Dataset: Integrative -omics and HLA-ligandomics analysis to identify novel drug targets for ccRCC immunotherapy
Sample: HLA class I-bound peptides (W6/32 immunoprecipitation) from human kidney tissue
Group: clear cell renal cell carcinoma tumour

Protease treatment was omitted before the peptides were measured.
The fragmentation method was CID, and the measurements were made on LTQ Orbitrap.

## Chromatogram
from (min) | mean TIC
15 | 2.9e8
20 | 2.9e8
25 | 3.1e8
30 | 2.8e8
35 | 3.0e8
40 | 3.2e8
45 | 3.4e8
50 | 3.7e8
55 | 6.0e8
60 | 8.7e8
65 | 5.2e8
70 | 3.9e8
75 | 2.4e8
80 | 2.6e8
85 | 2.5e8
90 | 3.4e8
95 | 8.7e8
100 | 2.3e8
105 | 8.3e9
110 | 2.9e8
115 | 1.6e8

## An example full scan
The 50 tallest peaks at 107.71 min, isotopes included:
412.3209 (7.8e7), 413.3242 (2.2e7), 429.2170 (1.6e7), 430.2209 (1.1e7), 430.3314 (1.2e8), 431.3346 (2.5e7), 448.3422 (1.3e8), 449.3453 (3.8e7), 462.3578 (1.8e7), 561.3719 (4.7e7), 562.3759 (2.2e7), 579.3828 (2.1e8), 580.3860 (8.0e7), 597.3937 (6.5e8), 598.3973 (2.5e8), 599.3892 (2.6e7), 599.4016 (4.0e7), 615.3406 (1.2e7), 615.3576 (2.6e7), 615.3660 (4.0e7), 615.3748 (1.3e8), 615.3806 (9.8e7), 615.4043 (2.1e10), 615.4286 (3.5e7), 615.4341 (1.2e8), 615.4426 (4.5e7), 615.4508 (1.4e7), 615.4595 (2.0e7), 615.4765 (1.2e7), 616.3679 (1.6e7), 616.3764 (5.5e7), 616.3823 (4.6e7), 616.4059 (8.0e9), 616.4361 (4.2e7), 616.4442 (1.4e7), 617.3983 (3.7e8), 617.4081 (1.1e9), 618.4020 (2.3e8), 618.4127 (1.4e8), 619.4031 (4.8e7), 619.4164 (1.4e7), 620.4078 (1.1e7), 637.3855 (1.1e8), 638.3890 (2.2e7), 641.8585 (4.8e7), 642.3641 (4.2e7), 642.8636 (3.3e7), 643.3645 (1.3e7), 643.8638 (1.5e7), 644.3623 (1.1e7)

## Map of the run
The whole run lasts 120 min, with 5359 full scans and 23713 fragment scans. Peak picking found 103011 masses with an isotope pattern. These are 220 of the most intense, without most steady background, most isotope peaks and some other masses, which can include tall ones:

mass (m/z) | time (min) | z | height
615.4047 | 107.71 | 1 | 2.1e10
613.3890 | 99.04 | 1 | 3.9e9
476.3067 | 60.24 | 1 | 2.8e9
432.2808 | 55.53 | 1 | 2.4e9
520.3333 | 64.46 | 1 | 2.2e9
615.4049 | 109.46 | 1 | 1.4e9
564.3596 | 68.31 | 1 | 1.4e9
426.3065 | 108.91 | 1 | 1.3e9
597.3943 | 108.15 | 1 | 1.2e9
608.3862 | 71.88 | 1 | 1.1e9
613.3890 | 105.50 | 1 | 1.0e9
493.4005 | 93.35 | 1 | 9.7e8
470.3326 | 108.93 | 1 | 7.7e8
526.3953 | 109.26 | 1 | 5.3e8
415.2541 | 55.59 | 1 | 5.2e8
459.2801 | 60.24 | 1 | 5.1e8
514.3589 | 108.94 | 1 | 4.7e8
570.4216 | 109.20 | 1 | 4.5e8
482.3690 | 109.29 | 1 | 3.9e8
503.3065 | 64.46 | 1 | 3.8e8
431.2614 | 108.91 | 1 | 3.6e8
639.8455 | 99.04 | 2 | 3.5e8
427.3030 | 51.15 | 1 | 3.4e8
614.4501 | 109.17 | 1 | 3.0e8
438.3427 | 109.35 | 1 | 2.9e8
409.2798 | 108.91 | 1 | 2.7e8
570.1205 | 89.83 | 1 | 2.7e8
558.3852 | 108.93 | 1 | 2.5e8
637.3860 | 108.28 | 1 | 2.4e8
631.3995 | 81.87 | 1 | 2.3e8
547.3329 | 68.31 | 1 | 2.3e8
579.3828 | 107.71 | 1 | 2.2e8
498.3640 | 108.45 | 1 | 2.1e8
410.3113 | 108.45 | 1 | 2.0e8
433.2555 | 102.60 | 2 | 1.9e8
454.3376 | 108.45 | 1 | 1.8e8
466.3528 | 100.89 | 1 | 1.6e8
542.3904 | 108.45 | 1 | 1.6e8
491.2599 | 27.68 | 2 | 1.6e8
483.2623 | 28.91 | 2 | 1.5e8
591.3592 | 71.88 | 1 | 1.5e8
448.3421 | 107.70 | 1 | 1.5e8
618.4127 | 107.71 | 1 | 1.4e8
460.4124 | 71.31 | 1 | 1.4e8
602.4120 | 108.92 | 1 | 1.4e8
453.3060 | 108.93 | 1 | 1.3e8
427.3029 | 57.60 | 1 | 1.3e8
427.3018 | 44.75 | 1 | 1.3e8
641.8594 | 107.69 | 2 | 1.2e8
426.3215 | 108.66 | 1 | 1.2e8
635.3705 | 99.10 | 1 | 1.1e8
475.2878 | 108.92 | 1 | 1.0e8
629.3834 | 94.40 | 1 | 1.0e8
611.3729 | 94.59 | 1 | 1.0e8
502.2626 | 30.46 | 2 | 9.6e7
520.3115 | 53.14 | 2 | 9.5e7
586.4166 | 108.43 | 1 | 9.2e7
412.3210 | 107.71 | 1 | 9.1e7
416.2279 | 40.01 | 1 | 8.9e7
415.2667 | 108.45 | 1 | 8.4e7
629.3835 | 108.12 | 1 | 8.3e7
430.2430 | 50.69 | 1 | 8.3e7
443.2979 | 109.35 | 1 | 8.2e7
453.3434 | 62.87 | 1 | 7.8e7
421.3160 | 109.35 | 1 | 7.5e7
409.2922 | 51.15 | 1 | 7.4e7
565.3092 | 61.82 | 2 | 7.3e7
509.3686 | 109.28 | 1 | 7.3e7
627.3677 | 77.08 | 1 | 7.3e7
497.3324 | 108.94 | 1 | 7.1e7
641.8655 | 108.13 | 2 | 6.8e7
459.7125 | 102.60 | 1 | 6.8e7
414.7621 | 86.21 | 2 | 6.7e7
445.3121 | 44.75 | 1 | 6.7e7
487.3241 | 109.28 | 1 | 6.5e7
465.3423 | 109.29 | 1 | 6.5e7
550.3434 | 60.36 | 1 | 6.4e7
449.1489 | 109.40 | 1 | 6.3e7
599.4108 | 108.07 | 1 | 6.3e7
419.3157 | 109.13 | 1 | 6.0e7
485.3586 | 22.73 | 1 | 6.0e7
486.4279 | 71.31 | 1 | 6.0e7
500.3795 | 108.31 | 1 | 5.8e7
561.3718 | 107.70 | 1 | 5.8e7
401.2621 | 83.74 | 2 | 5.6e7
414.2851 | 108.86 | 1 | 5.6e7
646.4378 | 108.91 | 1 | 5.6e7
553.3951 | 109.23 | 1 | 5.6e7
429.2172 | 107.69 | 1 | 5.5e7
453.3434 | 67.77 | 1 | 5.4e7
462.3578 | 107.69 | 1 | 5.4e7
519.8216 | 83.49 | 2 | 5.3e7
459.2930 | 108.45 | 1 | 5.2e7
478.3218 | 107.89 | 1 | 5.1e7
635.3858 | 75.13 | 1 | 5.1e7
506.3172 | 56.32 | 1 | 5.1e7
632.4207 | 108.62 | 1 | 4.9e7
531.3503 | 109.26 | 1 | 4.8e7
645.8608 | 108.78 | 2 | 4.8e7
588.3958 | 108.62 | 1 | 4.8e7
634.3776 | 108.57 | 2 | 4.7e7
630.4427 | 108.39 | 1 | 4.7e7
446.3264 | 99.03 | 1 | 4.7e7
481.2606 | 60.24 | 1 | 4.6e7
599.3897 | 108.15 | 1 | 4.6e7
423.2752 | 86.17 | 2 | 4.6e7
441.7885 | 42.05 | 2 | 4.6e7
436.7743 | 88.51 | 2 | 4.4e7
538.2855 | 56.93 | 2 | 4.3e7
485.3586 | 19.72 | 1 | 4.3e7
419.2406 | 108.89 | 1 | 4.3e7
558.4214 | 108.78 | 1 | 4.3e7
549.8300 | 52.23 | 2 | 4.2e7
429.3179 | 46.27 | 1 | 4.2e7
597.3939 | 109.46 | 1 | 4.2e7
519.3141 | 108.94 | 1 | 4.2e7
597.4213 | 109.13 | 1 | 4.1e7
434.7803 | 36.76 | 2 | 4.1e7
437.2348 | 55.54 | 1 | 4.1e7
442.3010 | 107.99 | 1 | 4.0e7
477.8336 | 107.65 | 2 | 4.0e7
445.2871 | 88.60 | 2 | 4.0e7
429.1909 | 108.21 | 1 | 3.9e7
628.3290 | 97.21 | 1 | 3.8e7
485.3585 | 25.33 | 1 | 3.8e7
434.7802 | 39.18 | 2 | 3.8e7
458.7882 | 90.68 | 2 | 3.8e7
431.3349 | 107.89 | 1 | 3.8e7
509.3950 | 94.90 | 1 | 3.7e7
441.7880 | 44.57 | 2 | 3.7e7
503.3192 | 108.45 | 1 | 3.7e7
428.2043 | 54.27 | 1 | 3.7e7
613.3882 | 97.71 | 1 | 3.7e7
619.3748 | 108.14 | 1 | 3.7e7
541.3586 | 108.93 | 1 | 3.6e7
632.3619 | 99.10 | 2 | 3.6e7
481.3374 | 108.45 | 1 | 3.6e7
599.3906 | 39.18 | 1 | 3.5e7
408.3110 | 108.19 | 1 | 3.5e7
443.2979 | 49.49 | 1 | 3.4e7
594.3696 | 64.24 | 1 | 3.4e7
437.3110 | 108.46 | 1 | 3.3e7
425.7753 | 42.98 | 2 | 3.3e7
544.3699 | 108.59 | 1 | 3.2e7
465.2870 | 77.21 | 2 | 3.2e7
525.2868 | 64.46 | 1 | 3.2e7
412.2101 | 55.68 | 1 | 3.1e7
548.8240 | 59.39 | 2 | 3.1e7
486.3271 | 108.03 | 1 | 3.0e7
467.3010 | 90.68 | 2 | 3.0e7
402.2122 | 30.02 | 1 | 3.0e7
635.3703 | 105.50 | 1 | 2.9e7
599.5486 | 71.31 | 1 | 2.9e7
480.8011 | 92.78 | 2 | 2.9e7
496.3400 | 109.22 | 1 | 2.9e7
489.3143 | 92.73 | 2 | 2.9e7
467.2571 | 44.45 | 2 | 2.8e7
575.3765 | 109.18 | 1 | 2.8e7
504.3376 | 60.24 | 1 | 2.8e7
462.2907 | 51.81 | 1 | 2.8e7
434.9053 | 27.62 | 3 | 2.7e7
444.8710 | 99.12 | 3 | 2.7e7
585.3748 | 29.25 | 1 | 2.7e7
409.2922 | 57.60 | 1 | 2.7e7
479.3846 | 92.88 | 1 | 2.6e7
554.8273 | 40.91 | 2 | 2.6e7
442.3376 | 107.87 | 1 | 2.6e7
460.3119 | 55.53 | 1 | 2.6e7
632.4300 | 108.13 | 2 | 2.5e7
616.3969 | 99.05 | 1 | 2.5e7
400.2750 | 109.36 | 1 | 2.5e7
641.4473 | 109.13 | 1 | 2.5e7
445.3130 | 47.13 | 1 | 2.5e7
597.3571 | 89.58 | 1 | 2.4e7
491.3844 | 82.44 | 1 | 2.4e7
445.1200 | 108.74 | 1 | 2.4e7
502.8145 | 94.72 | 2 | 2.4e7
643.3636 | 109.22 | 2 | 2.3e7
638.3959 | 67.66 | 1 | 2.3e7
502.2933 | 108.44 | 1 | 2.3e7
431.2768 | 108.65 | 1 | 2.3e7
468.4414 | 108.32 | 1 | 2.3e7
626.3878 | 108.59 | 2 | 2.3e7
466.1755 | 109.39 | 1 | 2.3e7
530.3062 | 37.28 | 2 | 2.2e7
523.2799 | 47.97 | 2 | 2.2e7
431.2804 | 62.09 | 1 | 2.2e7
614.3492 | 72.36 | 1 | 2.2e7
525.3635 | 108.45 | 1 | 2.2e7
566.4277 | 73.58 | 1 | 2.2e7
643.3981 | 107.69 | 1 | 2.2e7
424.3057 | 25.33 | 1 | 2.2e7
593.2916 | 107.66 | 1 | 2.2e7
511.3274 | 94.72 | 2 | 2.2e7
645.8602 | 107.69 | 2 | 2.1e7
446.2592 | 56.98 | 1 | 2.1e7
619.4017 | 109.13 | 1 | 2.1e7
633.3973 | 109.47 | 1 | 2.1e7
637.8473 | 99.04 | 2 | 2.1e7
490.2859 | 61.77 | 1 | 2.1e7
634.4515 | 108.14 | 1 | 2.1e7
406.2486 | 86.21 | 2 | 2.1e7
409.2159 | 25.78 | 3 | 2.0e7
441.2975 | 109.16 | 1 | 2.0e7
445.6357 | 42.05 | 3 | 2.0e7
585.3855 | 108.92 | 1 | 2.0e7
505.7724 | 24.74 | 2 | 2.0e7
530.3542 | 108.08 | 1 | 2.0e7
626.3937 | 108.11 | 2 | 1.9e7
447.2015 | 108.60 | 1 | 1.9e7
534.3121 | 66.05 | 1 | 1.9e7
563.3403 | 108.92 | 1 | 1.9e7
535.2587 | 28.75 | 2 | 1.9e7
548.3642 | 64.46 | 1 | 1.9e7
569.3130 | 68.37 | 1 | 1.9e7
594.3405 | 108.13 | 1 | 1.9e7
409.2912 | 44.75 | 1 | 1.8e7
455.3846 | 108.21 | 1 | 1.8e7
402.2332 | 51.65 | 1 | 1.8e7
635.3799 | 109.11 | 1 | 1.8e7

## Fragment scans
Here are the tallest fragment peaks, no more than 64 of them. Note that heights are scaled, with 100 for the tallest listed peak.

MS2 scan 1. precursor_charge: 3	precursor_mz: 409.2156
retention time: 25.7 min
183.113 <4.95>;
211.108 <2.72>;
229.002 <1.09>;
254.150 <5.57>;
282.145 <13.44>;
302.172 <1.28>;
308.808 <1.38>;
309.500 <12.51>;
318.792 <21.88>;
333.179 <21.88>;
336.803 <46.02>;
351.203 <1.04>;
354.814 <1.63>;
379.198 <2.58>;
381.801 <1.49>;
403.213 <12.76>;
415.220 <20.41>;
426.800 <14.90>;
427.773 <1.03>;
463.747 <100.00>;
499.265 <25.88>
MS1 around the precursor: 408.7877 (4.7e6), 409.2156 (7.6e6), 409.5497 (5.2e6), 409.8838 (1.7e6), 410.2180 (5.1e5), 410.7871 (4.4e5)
Potential peptides:
  EVAPPEYHRK | 0.90
Matched peaks: 302.17 is y4++ | 415.22 is y6++ | 463.75 is y7++ | 309.50 is y7+++ | 499.27 is y8++ | 333.18 is y8+++ | 211.11 is b2-H2O | 282.15 is b3-H2O | 379.20 is b4-H2O | 403.21 is precursor-H2O+++

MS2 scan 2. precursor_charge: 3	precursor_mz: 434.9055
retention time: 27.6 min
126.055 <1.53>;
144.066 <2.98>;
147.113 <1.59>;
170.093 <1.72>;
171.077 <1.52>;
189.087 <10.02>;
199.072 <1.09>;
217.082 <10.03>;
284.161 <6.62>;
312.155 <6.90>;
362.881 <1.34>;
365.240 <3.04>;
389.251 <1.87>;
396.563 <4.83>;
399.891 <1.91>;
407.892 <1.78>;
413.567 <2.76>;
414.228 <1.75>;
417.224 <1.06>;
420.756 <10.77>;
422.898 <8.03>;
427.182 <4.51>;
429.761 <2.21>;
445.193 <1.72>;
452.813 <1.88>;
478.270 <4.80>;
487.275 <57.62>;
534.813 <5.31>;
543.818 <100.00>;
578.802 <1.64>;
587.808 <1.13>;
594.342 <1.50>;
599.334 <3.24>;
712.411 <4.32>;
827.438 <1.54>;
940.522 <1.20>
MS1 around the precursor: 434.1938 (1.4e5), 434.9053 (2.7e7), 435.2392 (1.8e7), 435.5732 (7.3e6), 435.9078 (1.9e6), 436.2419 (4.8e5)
Potential peptides:
  DTIDERAINKK | 0.99
Matched peaks: 147.11 is y1 | 389.25 is y3 | 365.24 is y6++ | 429.76 is y7++ | 487.28 is y8++ | 543.82 is y9++ | 362.88 is y9+++ | 594.34 is y10++ | 396.56 is y10+++ | 217.08 is b2 | 445.19 is b4 | 578.80 is b10++ | 420.76 is y7-H2O++ | 478.27 is y8-H2O++ | 534.81 is y9-H2O++ | 199.07 is b2-H2O | 312.16 is b3-H2O | 427.18 is b4-H2O | 189.09 is a2

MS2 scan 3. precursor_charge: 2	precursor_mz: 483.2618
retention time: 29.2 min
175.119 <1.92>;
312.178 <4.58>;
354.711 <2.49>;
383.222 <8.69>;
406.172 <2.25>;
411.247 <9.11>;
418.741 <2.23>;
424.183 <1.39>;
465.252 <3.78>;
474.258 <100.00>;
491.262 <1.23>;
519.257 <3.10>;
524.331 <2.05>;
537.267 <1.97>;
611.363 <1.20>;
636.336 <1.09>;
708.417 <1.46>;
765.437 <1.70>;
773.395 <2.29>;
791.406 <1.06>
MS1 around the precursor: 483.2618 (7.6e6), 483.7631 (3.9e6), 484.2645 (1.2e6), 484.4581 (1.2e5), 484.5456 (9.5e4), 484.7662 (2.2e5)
Potential peptides:
  EAGPSIVHR | 0.99
Matched peaks: 175.12 is y1 | 312.18 is y2 | 411.25 is y3 | 524.33 is y4 | 611.36 is y5 | 708.42 is y6 | 354.71 is y6++ | 765.44 is y7 | 383.22 is y7++ | 418.74 is y8++ | 791.41 is b8 | 424.18 is b5-H2O | 537.27 is b6-H2O | 636.34 is b7-H2O | 773.40 is b8-H2O | 474.26 is precursor-H2O++

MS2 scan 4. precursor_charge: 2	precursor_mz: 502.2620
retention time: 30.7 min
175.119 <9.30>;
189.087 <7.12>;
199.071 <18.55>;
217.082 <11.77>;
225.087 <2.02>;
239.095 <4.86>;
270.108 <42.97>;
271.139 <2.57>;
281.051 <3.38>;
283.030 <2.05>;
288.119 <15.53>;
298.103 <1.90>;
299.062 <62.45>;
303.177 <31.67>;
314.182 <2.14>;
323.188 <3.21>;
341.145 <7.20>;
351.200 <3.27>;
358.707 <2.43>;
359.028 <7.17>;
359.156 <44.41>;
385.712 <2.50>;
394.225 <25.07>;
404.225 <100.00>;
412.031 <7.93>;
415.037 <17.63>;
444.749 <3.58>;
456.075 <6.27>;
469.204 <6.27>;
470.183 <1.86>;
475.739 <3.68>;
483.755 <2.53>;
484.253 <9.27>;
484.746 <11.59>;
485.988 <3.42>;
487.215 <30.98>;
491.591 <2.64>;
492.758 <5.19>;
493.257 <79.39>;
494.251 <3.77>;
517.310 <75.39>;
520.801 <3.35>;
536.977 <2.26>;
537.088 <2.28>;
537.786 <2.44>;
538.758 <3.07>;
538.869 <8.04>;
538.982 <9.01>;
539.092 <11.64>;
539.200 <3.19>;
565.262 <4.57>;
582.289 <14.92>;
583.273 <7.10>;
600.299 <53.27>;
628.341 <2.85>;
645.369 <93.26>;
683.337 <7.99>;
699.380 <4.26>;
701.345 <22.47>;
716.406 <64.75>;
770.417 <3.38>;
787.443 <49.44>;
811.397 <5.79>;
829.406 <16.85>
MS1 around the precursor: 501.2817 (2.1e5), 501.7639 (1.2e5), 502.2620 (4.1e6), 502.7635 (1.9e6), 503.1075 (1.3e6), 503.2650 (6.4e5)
Potential peptides:
  DTAAQITQR | 0.99
Matched peaks: 175.12 is y1 | 303.18 is y2 | 404.23 is y3 | 517.31 is y4 | 645.37 is y5 | 323.19 is y5++ | 716.41 is y6 | 358.71 is y6++ | 787.44 is y7 | 394.23 is y7++ | 444.75 is y8++ | 217.08 is b2 | 288.12 is b3 | 359.16 is b4 | 487.22 is b5 | 600.30 is b6 | 701.35 is b7 | 829.41 is b8 | 628.34 is y5-NH3 | 314.18 is y5-H2O++ | 699.38 is y6-NH3 | 770.42 is y7-NH3 | 385.71 is y7-NH3++ | 199.07 is b2-H2O | 270.11 is b3-H2O | 341.15 is b4-H2O | 469.20 is b5-H2O | 582.29 is b6-H2O | 583.27 is b6-NH3 | 683.34 is b7-H2O | 811.40 is b8-H2O | 189.09 is a2 | 493.26 is precursor-H2O++ | 271.14 is internal AAQ

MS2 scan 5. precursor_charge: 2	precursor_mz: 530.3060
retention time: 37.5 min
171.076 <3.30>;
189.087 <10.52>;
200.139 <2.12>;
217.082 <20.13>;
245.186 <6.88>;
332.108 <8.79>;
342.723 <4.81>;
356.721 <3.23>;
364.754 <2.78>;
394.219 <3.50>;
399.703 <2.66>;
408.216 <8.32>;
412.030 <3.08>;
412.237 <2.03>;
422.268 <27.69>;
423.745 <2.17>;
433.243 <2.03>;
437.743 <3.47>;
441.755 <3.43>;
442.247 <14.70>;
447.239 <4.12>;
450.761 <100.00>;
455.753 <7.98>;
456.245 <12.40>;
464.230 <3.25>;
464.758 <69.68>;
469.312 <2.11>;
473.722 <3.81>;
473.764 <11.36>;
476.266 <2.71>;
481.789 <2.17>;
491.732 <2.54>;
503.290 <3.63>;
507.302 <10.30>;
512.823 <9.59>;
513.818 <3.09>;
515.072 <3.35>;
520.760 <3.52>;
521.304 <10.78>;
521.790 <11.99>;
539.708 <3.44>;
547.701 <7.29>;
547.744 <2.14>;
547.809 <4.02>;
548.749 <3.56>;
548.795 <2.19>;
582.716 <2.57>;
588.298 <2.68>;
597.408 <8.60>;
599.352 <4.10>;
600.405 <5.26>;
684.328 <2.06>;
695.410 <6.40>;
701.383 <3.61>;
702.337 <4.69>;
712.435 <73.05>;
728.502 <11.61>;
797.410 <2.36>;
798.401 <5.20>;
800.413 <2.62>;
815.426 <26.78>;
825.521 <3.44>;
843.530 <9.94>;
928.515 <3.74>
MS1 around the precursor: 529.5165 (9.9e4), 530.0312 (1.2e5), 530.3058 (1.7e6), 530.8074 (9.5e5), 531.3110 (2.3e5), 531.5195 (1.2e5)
Potential peptides:
  SEDKKNIIL | 0.99
Matched peaks: 245.19 is y2 | 600.41 is y5 | 728.50 is y6 | 364.75 is y6++ | 843.53 is y7 | 422.27 is y7++ | 217.08 is b2 | 332.11 is b3 | 588.30 is b5 | 702.34 is b6 | 815.43 is b7 | 408.22 is b7++ | 928.52 is b8 | 464.76 is b8++ | 825.52 is y7-H2O | 684.33 is b6-H2O | 797.41 is b7-H2O | 798.40 is b7-NH3 | 399.70 is b7-NH3++ | 455.75 is b8-H2O++ | 456.25 is b8-NH3++ | 189.09 is a2 | 521.30 is precursor-H2O++ | 521.79 is precursor-NH3++ | 469.31 is internal KNII

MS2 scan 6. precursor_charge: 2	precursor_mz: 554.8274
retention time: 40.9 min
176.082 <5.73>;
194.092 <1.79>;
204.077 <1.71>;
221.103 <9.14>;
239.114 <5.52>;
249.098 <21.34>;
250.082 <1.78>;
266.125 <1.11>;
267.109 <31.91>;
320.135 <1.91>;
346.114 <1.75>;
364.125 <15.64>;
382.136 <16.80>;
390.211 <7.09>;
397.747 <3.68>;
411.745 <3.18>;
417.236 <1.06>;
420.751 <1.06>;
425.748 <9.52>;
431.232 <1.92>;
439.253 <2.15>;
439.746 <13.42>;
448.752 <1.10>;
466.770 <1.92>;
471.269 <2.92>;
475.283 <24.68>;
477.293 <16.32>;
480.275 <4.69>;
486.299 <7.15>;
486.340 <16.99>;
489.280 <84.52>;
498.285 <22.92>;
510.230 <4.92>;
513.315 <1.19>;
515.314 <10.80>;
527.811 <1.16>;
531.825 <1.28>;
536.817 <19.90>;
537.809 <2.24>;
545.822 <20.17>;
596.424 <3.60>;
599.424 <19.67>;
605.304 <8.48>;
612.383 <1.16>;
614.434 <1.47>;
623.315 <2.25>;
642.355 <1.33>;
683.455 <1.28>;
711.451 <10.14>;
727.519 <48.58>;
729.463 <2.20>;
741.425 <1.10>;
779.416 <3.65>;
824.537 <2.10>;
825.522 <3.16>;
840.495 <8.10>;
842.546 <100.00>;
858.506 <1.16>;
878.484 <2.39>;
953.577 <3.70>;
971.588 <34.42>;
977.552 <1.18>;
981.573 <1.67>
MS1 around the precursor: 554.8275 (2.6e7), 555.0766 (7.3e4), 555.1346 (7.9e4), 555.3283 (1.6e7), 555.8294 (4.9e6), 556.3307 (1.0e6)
Potential peptides:
  HEDKIRVVL | 0.99
Matched peaks: 486.34 is y4 | 599.42 is y5 | 727.52 is y6 | 842.55 is y7 | 971.59 is y8 | 486.30 is y8++ | 267.11 is b2 | 382.14 is b3 | 510.23 is b4 | 623.32 is b5 | 779.42 is b6 | 390.21 is b6++ | 878.48 is b7 | 439.75 is b7++ | 977.55 is b8 | 489.28 is b8++ | 824.54 is y7-H2O | 825.52 is y7-NH3 | 953.58 is y8-H2O | 477.29 is y8-H2O++ | 249.10 is b2-H2O | 364.13 is b3-H2O | 605.30 is b5-H2O | 431.23 is b7-NH3++ | 480.28 is b8-H2O++ | 239.11 is a2 | 545.82 is precursor-H2O++ | 513.32 is internal DKIR

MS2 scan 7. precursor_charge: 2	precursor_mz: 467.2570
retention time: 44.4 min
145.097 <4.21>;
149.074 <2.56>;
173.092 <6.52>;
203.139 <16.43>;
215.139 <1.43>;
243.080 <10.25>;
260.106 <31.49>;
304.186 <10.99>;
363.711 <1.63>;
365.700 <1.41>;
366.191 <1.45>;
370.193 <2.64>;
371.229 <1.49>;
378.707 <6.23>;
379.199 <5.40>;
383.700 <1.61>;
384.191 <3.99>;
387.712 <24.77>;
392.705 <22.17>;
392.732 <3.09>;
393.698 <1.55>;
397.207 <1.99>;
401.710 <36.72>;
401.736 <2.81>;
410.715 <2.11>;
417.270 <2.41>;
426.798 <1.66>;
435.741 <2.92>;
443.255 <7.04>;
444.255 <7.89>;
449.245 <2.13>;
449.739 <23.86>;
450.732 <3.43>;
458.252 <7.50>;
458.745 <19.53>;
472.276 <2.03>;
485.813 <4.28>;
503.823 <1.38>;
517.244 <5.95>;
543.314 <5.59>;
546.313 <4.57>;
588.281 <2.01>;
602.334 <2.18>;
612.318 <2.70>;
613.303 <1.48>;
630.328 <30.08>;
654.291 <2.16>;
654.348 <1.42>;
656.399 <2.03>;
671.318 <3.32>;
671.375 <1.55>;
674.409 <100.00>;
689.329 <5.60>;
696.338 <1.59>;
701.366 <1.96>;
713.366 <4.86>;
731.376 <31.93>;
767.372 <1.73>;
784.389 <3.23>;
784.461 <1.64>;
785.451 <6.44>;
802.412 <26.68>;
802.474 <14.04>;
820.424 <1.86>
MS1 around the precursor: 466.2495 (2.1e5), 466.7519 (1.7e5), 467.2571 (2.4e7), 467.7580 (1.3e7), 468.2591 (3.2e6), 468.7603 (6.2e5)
Potential peptides:
  MQKEITAL | 0.99
Matched peaks: 203.14 is y2 | 304.19 is y3 | 417.27 is y4 | 546.31 is y5 | 674.41 is y6 | 802.47 is y7 | 401.74 is y7++ | 260.11 is b2 | 517.24 is b4 | 630.33 is b5 | 731.38 is b6 | 366.19 is b6++ | 802.41 is b7 | 401.71 is b7++ | 656.40 is y6-H2O | 784.46 is y7-H2O | 392.73 is y7-H2O++ | 243.08 is b2-NH3 | 370.19 is b3-H2O | 612.32 is b5-H2O | 613.30 is b5-NH3 | 713.37 is b6-H2O | 392.71 is b7-H2O++ | 602.33 is a5 | 458.25 is precursor-H2O++ | 458.75 is precursor-NH3++ | 145.10 is internal TA-CO | 173.09 is internal TA | 215.14 is internal IT | 371.23 is internal KEI | 472.28 is internal KEIT

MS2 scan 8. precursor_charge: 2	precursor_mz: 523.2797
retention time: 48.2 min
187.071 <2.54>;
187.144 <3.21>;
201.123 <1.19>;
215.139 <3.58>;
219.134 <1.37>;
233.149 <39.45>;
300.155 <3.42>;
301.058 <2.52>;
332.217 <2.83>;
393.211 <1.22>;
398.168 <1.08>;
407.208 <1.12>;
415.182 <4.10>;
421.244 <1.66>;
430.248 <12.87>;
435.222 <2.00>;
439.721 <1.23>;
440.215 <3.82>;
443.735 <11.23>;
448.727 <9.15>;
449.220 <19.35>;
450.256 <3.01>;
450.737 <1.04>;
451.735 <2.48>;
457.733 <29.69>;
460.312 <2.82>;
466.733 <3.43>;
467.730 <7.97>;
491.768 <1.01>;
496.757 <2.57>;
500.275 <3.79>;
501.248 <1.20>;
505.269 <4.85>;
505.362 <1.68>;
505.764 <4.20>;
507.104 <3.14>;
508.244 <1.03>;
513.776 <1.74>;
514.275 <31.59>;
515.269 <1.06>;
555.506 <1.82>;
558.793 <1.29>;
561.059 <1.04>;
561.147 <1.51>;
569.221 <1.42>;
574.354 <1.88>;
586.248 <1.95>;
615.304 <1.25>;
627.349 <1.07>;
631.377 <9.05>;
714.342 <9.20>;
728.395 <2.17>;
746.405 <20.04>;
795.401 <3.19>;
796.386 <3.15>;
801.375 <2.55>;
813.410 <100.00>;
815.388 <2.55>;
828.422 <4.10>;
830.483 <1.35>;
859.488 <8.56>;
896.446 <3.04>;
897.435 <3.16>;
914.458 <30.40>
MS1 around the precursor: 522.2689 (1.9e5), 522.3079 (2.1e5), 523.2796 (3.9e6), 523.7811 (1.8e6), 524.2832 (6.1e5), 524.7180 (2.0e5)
Potential peptides:
  GEIDGNKVTL | 0.99
Matched peaks: 233.15 is y2 | 332.22 is y3 | 460.31 is y4 | 574.35 is y5 | 631.38 is y6 | 746.41 is y7 | 859.49 is y8 | 430.25 is y8++ | 187.07 is b2 | 300.16 is b3 | 415.18 is b4 | 586.25 is b6 | 714.34 is b7 | 813.41 is b8 | 407.21 is b8++ | 914.46 is b9 | 457.73 is b9++ | 215.14 is y2-H2O | 728.40 is y7-H2O | 421.24 is y8-H2O++ | 569.22 is b6-NH3 | 795.40 is b8-H2O | 796.39 is b8-NH3 | 896.45 is b9-H2O | 897.44 is b9-NH3 | 448.73 is b9-H2O++ | 449.22 is b9-NH3++ | 514.28 is precursor-H2O++ | 201.12 is internal VT

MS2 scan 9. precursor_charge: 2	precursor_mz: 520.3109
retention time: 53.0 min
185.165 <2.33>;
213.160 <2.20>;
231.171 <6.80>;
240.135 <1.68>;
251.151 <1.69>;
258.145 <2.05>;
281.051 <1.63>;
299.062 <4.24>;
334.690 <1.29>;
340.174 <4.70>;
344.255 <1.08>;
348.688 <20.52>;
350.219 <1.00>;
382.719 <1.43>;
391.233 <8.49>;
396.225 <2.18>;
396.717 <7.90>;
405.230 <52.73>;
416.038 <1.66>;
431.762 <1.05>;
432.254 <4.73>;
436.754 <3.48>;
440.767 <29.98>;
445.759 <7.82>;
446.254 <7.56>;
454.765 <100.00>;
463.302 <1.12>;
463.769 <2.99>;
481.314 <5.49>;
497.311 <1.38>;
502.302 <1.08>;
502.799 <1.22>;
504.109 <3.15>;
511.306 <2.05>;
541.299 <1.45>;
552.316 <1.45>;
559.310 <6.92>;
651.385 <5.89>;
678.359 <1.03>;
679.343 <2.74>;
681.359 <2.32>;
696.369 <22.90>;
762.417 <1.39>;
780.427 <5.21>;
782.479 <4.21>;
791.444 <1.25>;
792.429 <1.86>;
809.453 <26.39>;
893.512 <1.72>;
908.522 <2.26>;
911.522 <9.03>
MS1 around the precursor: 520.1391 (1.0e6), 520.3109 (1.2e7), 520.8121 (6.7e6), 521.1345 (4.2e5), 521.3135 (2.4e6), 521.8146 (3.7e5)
Potential peptides:
  KESTLHLVL | 0.99
Matched peaks: 231.17 is y2 | 344.26 is y3 | 481.31 is y4 | 782.48 is y7 | 911.52 is y8 | 258.15 is b2 | 559.31 is b5 | 696.37 is b6 | 348.69 is b6++ | 809.45 is b7 | 405.23 is b7++ | 908.52 is b8 | 454.77 is b8++ | 213.16 is y2-H2O | 463.30 is y4-H2O | 893.51 is y8-H2O | 240.14 is b2-H2O | 541.30 is b5-H2O | 678.36 is b6-H2O | 679.34 is b6-NH3 | 340.17 is b6-NH3++ | 791.44 is b7-H2O | 792.43 is b7-NH3 | 396.23 is b7-H2O++ | 396.72 is b7-NH3++ | 445.76 is b8-H2O++ | 446.25 is b8-NH3++ | 511.31 is precursor-H2O++ | 251.15 is internal LH | 350.22 is internal HLV

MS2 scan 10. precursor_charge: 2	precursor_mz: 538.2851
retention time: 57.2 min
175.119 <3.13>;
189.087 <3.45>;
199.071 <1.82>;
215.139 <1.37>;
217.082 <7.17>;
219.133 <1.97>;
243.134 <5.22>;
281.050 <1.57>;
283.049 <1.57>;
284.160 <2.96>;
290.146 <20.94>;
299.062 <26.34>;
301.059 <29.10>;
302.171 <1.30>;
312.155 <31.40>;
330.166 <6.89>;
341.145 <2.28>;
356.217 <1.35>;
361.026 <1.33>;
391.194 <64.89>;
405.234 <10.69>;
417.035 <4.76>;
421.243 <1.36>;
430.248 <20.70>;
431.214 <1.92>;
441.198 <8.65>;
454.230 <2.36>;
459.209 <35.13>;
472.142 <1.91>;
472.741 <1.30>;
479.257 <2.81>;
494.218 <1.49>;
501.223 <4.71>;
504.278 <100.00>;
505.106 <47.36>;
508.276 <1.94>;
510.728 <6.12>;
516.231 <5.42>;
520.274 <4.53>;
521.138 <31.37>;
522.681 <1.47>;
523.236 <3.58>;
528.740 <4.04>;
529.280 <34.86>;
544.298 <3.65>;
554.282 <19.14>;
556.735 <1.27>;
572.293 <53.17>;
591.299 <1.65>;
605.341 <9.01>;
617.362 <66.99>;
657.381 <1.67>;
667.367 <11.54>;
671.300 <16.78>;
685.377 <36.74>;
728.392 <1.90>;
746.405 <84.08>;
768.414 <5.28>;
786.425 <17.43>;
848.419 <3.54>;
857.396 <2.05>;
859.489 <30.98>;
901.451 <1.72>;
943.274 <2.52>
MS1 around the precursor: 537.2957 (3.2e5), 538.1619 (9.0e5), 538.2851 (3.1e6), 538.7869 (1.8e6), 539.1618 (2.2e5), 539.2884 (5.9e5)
Potential peptides:
  DTIEIITDR | 0.99
Matched peaks: 175.12 is y1 | 290.15 is y2 | 391.19 is y3 | 504.28 is y4 | 617.36 is y5 | 746.41 is y6 | 859.49 is y7 | 430.25 is y7++ | 217.08 is b2 | 330.17 is b3 | 459.21 is b4 | 572.29 is b5 | 685.38 is b6 | 786.43 is b7 | 901.45 is b8 | 728.39 is y6-H2O | 421.24 is y7-H2O++ | 199.07 is b2-H2O | 312.16 is b3-H2O | 441.20 is b4-H2O | 554.28 is b5-H2O | 667.37 is b6-H2O | 768.41 is b7-H2O | 189.09 is a2 | 302.17 is a3 | 431.21 is a4 | 544.30 is a5 | 657.38 is a6 | 529.28 is precursor-H2O++ | 215.14 is internal TI | 243.13 is internal IE | 356.22 is internal IEI

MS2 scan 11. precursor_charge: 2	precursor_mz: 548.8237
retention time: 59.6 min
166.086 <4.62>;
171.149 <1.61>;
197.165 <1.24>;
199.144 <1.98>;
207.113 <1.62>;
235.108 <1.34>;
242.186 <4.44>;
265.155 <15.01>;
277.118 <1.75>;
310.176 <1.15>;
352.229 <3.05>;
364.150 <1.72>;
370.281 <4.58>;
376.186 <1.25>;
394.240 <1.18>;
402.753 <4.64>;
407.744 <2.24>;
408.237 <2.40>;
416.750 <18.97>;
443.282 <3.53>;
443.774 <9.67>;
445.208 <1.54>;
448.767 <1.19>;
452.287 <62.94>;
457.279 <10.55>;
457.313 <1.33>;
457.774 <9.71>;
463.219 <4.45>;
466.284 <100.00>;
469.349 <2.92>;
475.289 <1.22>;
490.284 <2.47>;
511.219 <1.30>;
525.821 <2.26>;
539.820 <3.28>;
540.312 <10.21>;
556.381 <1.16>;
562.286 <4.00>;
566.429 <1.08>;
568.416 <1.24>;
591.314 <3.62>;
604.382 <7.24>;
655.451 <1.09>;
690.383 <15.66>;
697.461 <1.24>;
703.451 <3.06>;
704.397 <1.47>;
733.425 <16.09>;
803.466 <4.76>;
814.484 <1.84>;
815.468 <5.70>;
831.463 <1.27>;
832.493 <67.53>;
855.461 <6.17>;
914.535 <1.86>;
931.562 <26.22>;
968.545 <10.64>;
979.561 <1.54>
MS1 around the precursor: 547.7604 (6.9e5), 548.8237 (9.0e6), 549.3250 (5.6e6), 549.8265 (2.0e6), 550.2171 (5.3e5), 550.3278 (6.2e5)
Potential peptides:
  KIKSFEVVF | 0.99
Matched peaks: 166.09 is y1 | 265.16 is y2 | 855.46 is y7 | 968.55 is y8 | 242.19 is b2 | 370.28 is b3 | 457.31 is b4 | 604.38 is b5 | 733.43 is b6 | 832.49 is b7 | 416.75 is b7++ | 931.56 is b8 | 466.28 is b8++ | 814.48 is b7-H2O | 815.47 is b7-NH3 | 407.74 is b7-H2O++ | 408.24 is b7-NH3++ | 914.54 is b8-NH3 | 457.28 is b8-H2O++ | 457.77 is b8-NH3++ | 539.82 is precursor-H2O++ | 540.31 is precursor-NH3++ | 171.15 is internal VV-CO | 199.14 is internal VV | 207.11 is internal SF-CO | 235.11 is internal SF | 277.12 is internal FE | 364.15 is internal SFE | 376.19 is internal FEV | 463.22 is internal SFEV

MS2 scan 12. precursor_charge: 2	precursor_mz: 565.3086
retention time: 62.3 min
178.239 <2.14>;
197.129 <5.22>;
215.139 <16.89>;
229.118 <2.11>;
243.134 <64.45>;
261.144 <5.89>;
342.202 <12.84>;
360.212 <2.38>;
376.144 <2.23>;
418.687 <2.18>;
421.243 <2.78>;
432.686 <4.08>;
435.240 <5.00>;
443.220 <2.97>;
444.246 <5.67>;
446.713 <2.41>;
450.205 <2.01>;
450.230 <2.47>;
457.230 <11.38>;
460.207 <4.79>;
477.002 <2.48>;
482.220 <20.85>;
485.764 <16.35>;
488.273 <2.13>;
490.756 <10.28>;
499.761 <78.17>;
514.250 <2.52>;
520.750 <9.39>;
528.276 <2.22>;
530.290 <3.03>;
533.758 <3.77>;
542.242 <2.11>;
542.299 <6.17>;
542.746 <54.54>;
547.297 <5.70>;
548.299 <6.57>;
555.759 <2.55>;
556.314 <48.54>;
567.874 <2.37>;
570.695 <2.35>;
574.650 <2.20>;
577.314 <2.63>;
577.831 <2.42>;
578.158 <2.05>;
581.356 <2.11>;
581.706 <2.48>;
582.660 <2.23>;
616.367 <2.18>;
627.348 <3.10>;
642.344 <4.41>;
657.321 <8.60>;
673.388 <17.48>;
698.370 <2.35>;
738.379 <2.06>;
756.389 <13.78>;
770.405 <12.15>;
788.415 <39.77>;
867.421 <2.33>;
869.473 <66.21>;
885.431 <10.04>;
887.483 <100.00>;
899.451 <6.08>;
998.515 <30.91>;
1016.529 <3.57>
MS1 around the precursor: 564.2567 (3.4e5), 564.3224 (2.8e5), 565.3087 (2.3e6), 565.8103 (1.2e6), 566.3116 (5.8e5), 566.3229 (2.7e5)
Potential peptides:
  IEVDGKQVEL | 0.99
Matched peaks: 261.14 is y2 | 360.21 is y3 | 488.27 is y4 | 616.37 is y5 | 673.39 is y6 | 788.42 is y7 | 887.48 is y8 | 444.25 is y8++ | 1016.53 is y9 | 243.13 is b2 | 342.20 is b3 | 457.23 is b4 | 514.25 is b5 | 642.34 is b6 | 770.41 is b7 | 869.47 is b8 | 435.24 is b8++ | 998.52 is b9 | 499.76 is b9++ | 490.76 is b9-H2O++ | 215.14 is a2 | 229.12 is internal EV

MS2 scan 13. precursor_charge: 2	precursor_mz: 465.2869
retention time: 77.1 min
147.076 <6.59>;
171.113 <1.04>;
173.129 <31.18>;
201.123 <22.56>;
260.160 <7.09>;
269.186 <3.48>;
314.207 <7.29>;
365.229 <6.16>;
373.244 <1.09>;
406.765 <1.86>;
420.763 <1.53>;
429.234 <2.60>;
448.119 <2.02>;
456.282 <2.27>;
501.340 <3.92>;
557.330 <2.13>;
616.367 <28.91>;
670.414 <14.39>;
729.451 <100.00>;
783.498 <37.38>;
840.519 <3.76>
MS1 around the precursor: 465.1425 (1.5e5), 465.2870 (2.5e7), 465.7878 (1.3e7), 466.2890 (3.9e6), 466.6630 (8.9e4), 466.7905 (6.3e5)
Potential peptides:
  SLLDKIIGA | 0.99
Matched peaks: 147.08 is y2 | 260.16 is y3 | 373.24 is y4 | 501.34 is y5 | 616.37 is y6 | 729.45 is y7 | 365.23 is y7++ | 201.12 is b2 | 314.21 is b3 | 429.23 is b4 | 557.33 is b5 | 670.41 is b6 | 783.50 is b7 | 840.52 is b8 | 420.76 is b8++ | 173.13 is a2 | 456.28 is precursor-H2O++ | 171.11 is internal IG

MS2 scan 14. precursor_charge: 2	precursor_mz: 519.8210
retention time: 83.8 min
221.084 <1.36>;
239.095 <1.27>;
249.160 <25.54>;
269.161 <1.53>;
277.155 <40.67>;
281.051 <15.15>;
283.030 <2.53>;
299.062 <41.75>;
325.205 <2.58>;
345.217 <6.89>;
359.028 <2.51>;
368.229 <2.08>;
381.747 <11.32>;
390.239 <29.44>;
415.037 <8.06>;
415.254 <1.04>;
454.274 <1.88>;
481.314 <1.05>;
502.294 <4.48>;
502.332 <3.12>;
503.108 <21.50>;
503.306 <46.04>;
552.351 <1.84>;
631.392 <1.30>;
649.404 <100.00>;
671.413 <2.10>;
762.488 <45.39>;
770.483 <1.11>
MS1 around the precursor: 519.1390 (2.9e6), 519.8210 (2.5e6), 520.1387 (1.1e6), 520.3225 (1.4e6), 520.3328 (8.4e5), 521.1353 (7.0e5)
Potential peptides:
  YLLPAIVHI | 0.99
Matched peaks: 269.16 is y2 | 368.23 is y3 | 481.31 is y4 | 552.35 is y5 | 649.40 is y6 | 325.21 is y6++ | 762.49 is y7 | 381.75 is y7++ | 277.16 is b2 | 390.24 is b3 | 671.41 is b6 | 770.48 is b7 | 454.27 is b8++ | 249.16 is a2

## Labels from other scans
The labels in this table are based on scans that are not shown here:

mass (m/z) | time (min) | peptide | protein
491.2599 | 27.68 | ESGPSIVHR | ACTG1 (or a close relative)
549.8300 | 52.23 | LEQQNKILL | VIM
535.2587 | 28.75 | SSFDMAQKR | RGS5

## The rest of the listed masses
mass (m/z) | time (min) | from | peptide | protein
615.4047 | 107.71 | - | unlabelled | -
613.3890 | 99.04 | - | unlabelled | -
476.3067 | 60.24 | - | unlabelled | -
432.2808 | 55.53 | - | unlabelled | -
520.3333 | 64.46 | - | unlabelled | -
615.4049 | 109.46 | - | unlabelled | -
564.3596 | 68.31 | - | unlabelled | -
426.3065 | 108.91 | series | probably an ethoxylated polymer, one of a series with steps of C2H4O | -
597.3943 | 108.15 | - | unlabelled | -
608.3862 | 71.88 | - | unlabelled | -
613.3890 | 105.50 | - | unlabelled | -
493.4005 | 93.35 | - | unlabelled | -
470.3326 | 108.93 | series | probably an ethoxylated polymer, one of a series with steps of C2H4O | -
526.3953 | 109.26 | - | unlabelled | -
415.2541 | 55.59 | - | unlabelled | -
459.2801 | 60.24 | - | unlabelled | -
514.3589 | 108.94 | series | probably an ethoxylated polymer, one of a series with steps of C2H4O | -
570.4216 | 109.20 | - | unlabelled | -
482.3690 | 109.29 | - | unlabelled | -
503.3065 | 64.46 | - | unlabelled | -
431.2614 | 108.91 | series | probably an ethoxylated polymer, one of a series with steps of C2H4O | -
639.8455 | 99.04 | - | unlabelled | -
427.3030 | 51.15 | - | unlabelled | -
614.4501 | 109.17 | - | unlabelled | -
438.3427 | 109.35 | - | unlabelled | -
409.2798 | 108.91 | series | probably an ethoxylated polymer, one of a series with steps of C2H4O | -
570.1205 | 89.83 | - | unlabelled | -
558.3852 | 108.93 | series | probably an ethoxylated polymer, one of a series with steps of C2H4O | -
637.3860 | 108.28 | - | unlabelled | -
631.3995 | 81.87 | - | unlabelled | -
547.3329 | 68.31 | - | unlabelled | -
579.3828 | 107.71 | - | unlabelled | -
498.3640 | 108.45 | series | probably an ethoxylated polymer, one of a series with steps of C2H4O | -
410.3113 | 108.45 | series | probably an ethoxylated polymer, one of a series with steps of C2H4O | -
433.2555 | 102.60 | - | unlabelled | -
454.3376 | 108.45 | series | probably an ethoxylated polymer, one of a series with steps of C2H4O | -
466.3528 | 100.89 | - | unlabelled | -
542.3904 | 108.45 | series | probably an ethoxylated polymer, one of a series with steps of C2H4O | -
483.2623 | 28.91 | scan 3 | EAGPSIVHR | ACTA2 (or a close relative)
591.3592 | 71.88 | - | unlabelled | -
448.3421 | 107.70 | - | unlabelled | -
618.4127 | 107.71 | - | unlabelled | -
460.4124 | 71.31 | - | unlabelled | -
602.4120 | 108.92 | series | probably an ethoxylated polymer, one of a series with steps of C2H4O | -
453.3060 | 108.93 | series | probably an ethoxylated polymer, one of a series with steps of C2H4O | -
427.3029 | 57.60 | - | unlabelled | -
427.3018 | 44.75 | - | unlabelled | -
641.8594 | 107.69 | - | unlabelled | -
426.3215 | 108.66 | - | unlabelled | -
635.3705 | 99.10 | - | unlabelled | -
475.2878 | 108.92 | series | probably an ethoxylated polymer, one of a series with steps of C2H4O | -
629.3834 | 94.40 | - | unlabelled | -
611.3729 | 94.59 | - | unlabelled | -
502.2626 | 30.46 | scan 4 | DTAAQITQR | HLA-B (or a close relative)
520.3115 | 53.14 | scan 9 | KESTLHLVL | UBA52 (or a close relative)
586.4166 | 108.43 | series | probably an ethoxylated polymer, one of a series with steps of C2H4O | -
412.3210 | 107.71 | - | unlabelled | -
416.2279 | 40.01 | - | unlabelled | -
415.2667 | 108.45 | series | probably an ethoxylated polymer, one of a series with steps of C2H4O | -
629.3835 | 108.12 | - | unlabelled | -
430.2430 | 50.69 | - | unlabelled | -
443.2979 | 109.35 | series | probably an ethoxylated polymer, one of a series with steps of C2H4O | -
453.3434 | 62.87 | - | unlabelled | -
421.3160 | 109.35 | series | probably an ethoxylated polymer, one of a series with steps of C2H4O | -
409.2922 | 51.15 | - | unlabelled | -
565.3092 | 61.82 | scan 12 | IEVDGKQVEL | RHOA (or a close relative)
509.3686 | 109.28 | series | probably an ethoxylated polymer, one of a series with steps of C2H4O | -
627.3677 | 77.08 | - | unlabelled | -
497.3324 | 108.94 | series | probably an ethoxylated polymer, one of a series with steps of C2H4O | -
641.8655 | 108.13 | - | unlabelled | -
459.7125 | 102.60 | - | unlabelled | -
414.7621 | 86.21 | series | probably an ethoxylated polymer, one of a series with steps of C2H4O | -
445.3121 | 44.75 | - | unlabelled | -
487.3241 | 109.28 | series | probably an ethoxylated polymer, one of a series with steps of C2H4O | -
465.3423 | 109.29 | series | probably an ethoxylated polymer, one of a series with steps of C2H4O | -
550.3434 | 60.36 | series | probably an ethoxylated polymer, one of a series with steps of C2H4O | -
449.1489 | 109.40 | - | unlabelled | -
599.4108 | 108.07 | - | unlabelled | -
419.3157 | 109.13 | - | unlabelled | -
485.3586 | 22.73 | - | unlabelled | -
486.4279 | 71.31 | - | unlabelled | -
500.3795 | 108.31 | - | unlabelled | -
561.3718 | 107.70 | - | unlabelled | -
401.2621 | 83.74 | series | probably an ethoxylated polymer, one of a series with steps of C2H4O | -
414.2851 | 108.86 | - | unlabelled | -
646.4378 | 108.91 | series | probably an ethoxylated polymer, one of a series with steps of C2H4O | -
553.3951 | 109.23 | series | probably an ethoxylated polymer, one of a series with steps of C2H4O | -
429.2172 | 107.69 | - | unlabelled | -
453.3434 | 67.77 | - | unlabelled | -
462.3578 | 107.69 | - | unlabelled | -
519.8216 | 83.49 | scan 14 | YLLPAIVHI | DDX5 (or a close relative)
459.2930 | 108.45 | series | probably an ethoxylated polymer, one of a series with steps of C2H4O | -
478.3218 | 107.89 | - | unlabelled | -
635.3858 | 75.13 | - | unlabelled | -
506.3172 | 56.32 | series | probably an ethoxylated polymer, one of a series with steps of C2H4O | -
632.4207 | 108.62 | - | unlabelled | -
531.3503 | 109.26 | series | probably an ethoxylated polymer, one of a series with steps of C2H4O | -
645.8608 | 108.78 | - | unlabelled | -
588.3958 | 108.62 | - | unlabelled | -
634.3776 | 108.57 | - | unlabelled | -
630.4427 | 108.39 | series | probably an ethoxylated polymer, one of a series with steps of C2H4O | -
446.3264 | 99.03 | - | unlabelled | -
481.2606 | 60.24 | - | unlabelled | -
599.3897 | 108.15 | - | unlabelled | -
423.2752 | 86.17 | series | probably an ethoxylated polymer, one of a series with steps of C2H4O | -
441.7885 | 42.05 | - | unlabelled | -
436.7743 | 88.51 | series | probably an ethoxylated polymer, one of a series with steps of C2H4O | -
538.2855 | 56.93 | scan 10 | DTIEIITDR | HNRNPA2B1
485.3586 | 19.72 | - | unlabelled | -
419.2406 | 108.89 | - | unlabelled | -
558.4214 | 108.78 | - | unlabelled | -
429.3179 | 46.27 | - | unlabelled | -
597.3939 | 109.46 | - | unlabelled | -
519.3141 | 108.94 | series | probably an ethoxylated polymer, one of a series with steps of C2H4O | -
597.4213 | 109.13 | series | probably an ethoxylated polymer, one of a series with steps of C2H4O | -
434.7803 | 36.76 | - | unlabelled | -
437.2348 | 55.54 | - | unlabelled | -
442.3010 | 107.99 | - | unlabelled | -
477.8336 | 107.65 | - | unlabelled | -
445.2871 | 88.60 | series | probably an ethoxylated polymer, one of a series with steps of C2H4O | -
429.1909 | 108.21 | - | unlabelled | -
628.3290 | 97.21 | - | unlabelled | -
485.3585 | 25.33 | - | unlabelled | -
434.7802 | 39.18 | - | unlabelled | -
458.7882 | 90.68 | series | probably an ethoxylated polymer, one of a series with steps of C2H4O | -
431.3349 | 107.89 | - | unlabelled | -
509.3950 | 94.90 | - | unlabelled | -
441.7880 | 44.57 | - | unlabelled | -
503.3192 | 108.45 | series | probably an ethoxylated polymer, one of a series with steps of C2H4O | -
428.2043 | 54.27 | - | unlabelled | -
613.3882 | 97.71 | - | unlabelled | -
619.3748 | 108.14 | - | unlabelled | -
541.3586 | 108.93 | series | probably an ethoxylated polymer, one of a series with steps of C2H4O | -
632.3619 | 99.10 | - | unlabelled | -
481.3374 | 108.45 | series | probably an ethoxylated polymer, one of a series with steps of C2H4O | -
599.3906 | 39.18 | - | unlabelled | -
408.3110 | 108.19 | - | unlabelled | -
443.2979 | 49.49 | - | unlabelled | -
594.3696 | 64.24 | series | probably an ethoxylated polymer, one of a series with steps of C2H4O | -
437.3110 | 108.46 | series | probably an ethoxylated polymer, one of a series with steps of C2H4O | -
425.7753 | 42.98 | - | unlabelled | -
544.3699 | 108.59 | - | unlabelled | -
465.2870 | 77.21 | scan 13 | SLLDKIIGA | CAVIN1
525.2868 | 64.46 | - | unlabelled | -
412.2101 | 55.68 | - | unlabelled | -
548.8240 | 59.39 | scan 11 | KIKSFEVVF | TXNIP
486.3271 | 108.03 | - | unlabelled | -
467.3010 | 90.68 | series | probably an ethoxylated polymer, one of a series with steps of C2H4O | -
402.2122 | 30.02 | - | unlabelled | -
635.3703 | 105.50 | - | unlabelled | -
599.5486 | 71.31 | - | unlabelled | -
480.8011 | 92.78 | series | probably an ethoxylated polymer, one of a series with steps of C2H4O | -
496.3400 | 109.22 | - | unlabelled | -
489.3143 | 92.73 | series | probably an ethoxylated polymer, one of a series with steps of C2H4O | -
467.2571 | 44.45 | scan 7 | MQKEITAL | ACTG1 (or a close relative)
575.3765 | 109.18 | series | probably an ethoxylated polymer, one of a series with steps of C2H4O | -
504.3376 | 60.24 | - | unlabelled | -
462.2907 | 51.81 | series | probably an ethoxylated polymer, one of a series with steps of C2H4O | -
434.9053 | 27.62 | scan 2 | DTIDERAINKK | PLS3 (or a close relative)
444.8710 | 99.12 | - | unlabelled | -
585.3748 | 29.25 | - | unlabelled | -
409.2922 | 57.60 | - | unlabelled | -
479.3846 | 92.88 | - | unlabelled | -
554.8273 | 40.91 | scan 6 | HEDKIRVVL | EHD2 (or a close relative)
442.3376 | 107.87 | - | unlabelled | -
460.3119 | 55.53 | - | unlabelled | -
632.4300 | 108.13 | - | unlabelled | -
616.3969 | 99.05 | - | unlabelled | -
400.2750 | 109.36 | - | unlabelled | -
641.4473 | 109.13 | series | probably an ethoxylated polymer, one of a series with steps of C2H4O | -
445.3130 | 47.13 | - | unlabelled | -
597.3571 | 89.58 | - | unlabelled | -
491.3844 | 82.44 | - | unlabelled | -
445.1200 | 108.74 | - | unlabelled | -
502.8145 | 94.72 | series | probably an ethoxylated polymer, one of a series with steps of C2H4O | -
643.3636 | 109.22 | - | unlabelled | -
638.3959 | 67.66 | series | probably an ethoxylated polymer, one of a series with steps of C2H4O | -
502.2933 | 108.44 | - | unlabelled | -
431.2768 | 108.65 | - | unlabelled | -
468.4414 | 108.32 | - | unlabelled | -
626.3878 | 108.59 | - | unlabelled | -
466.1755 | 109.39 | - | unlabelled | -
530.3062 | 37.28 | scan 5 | SEDKKNIIL | CFL1
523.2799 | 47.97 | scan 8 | GEIDGNKVTL | NCL
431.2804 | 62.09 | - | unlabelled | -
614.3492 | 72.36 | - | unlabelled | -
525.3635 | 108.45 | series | probably an ethoxylated polymer, one of a series with steps of C2H4O | -
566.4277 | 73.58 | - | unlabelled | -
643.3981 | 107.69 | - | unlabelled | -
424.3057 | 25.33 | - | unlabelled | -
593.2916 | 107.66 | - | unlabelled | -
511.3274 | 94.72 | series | probably an ethoxylated polymer, one of a series with steps of C2H4O | -
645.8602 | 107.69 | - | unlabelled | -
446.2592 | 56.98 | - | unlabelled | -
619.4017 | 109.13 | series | probably an ethoxylated polymer, one of a series with steps of C2H4O | -
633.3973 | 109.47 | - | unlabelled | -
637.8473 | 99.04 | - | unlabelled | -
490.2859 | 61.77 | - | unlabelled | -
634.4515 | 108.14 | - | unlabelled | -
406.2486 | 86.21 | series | probably an ethoxylated polymer, one of a series with steps of C2H4O | -
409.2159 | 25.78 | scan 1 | EVAPPEYHRK | MORF4L1
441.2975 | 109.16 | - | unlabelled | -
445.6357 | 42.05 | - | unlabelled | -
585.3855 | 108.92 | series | probably an ethoxylated polymer, one of a series with steps of C2H4O | -
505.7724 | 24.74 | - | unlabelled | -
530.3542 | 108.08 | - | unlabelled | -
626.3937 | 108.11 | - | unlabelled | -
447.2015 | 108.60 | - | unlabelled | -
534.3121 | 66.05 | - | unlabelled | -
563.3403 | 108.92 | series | probably an ethoxylated polymer, one of a series with steps of C2H4O | -
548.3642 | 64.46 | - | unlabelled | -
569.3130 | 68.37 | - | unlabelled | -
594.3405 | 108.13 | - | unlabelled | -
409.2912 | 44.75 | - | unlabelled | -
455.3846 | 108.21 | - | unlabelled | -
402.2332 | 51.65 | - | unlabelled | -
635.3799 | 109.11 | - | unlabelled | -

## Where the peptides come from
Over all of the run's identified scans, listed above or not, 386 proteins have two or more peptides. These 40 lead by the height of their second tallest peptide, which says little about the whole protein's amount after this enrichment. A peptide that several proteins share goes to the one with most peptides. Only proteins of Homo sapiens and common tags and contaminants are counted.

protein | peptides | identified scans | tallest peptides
Actin, cytoplasmic 2 (ACTG1, P63261) (or a close relative) | 14 | 40 | 1.6e8 2.8e7 1.1e7
Vimentin (VIM, P08670) | 20 | 59 | 4.2e7 1.7e7 1.3e7
Fructose-bisphosphate aldolase A (ALDOA, P04075) | 10 | 19 | 1.5e7 1.3e7 8.6e6
EH domain-containing protein 2 (EHD2, Q9NZN4) | 8 | 25 | 2.6e7 1.2e7 8.2e6
HLA class I histocompatibility antigen, B alpha chain (HLA-B, P01889) | 8 | 22 | 9.6e7 9.7e6 9.1e6
Ubiquitin-ribosomal protein eL40 fusion protein (UBA52, P62987) (or a close relative) | 3 | 10 | 9.5e7 8.5e6 3.7e6
Actin, aortic smooth muscle (ACTA2, P62736) (or a close relative) | 4 | 24 | 1.5e8 8.2e6 7.5e5
Myosin light polypeptide 6 (MYL6, P60660) | 5 | 11 | 1.5e7 8.1e6 1.5e6
Catenin beta-1 (CTNNB1, P35222) | 8 | 15 | 6.7e6 6.6e6 4.9e6
Nucleolin (NCL, P19338) | 3 | 14 | 2.2e7 6.6e6 1.2e6
Heterogeneous nuclear ribonucleoprotein K (HNRNPK, P61978) | 3 | 7 | 8.6e6 6.4e6 4.8e5
Mortality factor 4-like protein 1 (MORF4L1, Q9UBU8) | 6 | 19 | 2.0e7 6.1e6 3.2e6
Large ribosomal subunit protein eL27 (RPL27, P61353) | 3 | 6 | 7.0e6 5.9e6 4.9e5
Transgelin (TAGLN, Q01995) | 5 | 16 | 5.9e6 5.1e6 3.5e6
Alpha-actinin-1 (ACTN1, P12814) | 6 | 14 | 5.9e6 5.1e6 2.1e6
Regulator of G-protein signaling 5 (RGS5, O15539) | 6 | 14 | 1.9e7 4.9e6 4.7e6
Perilipin-2 (PLIN2, Q99541) | 3 | 11 | 8.7e6 4.9e6 6.1e5
Talin-1 (TLN1, Q9Y490) | 8 | 15 | 5.4e6 4.7e6 1.5e6
Collagen alpha-2(VI) chain (COL6A2, P12110) | 7 | 11 | 5.2e6 4.6e6 3.3e6
Heterogeneous nuclear ribonucleoproteins A2/B1 (HNRNPA2B1, P22626) | 4 | 15 | 4.3e7 4.3e6 2.1e6
Thioredoxin-interacting protein (TXNIP, Q9H3M7) | 8 | 16 | 3.1e7 4.0e6 2.5e6
Protein transport protein Sec23B (SEC23B, Q15437) | 5 | 11 | 3.9e6 3.9e6 3.7e5
Ubiquitin-like protein ISG15 (ISG15, P05161) | 2 | 9 | 1.4e7 3.8e6
Filamin-A (FLNA, P21333) | 12 | 20 | 4.3e6 3.7e6 2.8e6
Heat shock cognate 71 kDa protein (HSPA8, P11142) | 6 | 16 | 5.2e6 3.7e6 2.2e6
Heterogeneous nuclear ribonucleoprotein U (HNRNPU, Q00839) | 3 | 5 | 4.2e6 3.7e6 1.3e6
Basement membrane-specific heparan sulfate proteoglycan core protein (HSPG2, P98160) | 11 | 18 | 6.4e6 3.5e6 1.6e6
Collagen alpha-3(VI) chain (COL6A3, P12111) | 10 | 22 | 6.6e6 3.4e6 3.4e6
Myosin-9 (MYH9, P35579) | 8 | 13 | 3.9e6 3.3e6 2.0e6
Clathrin heavy chain 1 (CLTC, Q00610) | 6 | 17 | 7.8e6 3.2e6 2.8e6
Importin subunit alpha-5 (KPNA1, P52294) | 4 | 9 | 4.6e6 3.2e6 3.4e5
Protein yippee-like 5 (YPEL5, P62699) | 2 | 7 | 3.3e6 3.2e6
Catenin alpha-1 (CTNNA1, P35221) | 7 | 14 | 5.5e6 3.1e6 1.0e6
Protein OS-9 (OS9, Q13438) | 5 | 6 | 3.9e6 3.1e6 7.7e5
Eukaryotic translation initiation factor 4 gamma 1 (EIF4G1, Q04637) | 6 | 12 | 5.0e6 3.0e6 1.3e6
Neuroblast differentiation-associated protein AHNAK (AHNAK, Q09666) | 13 | 17 | 5.4e6 2.9e6 2.2e6
X-ray repair cross-complementing protein 5 (XRCC5, P13010) | 4 | 6 | 5.9e6 2.9e6 4.5e5
Microtubule-associated protein 4 (MAP4, P27816) | 5 | 11 | 2.8e6 2.8e6 1.8e6
Chloride intracellular channel protein 4 (CLIC4, Q9Y696) | 4 | 11 | 6.9e6 2.8e6 1.1e6
Cyclin-I (CCNI, Q14094) | 2 | 7 | 3.1e6 2.8e6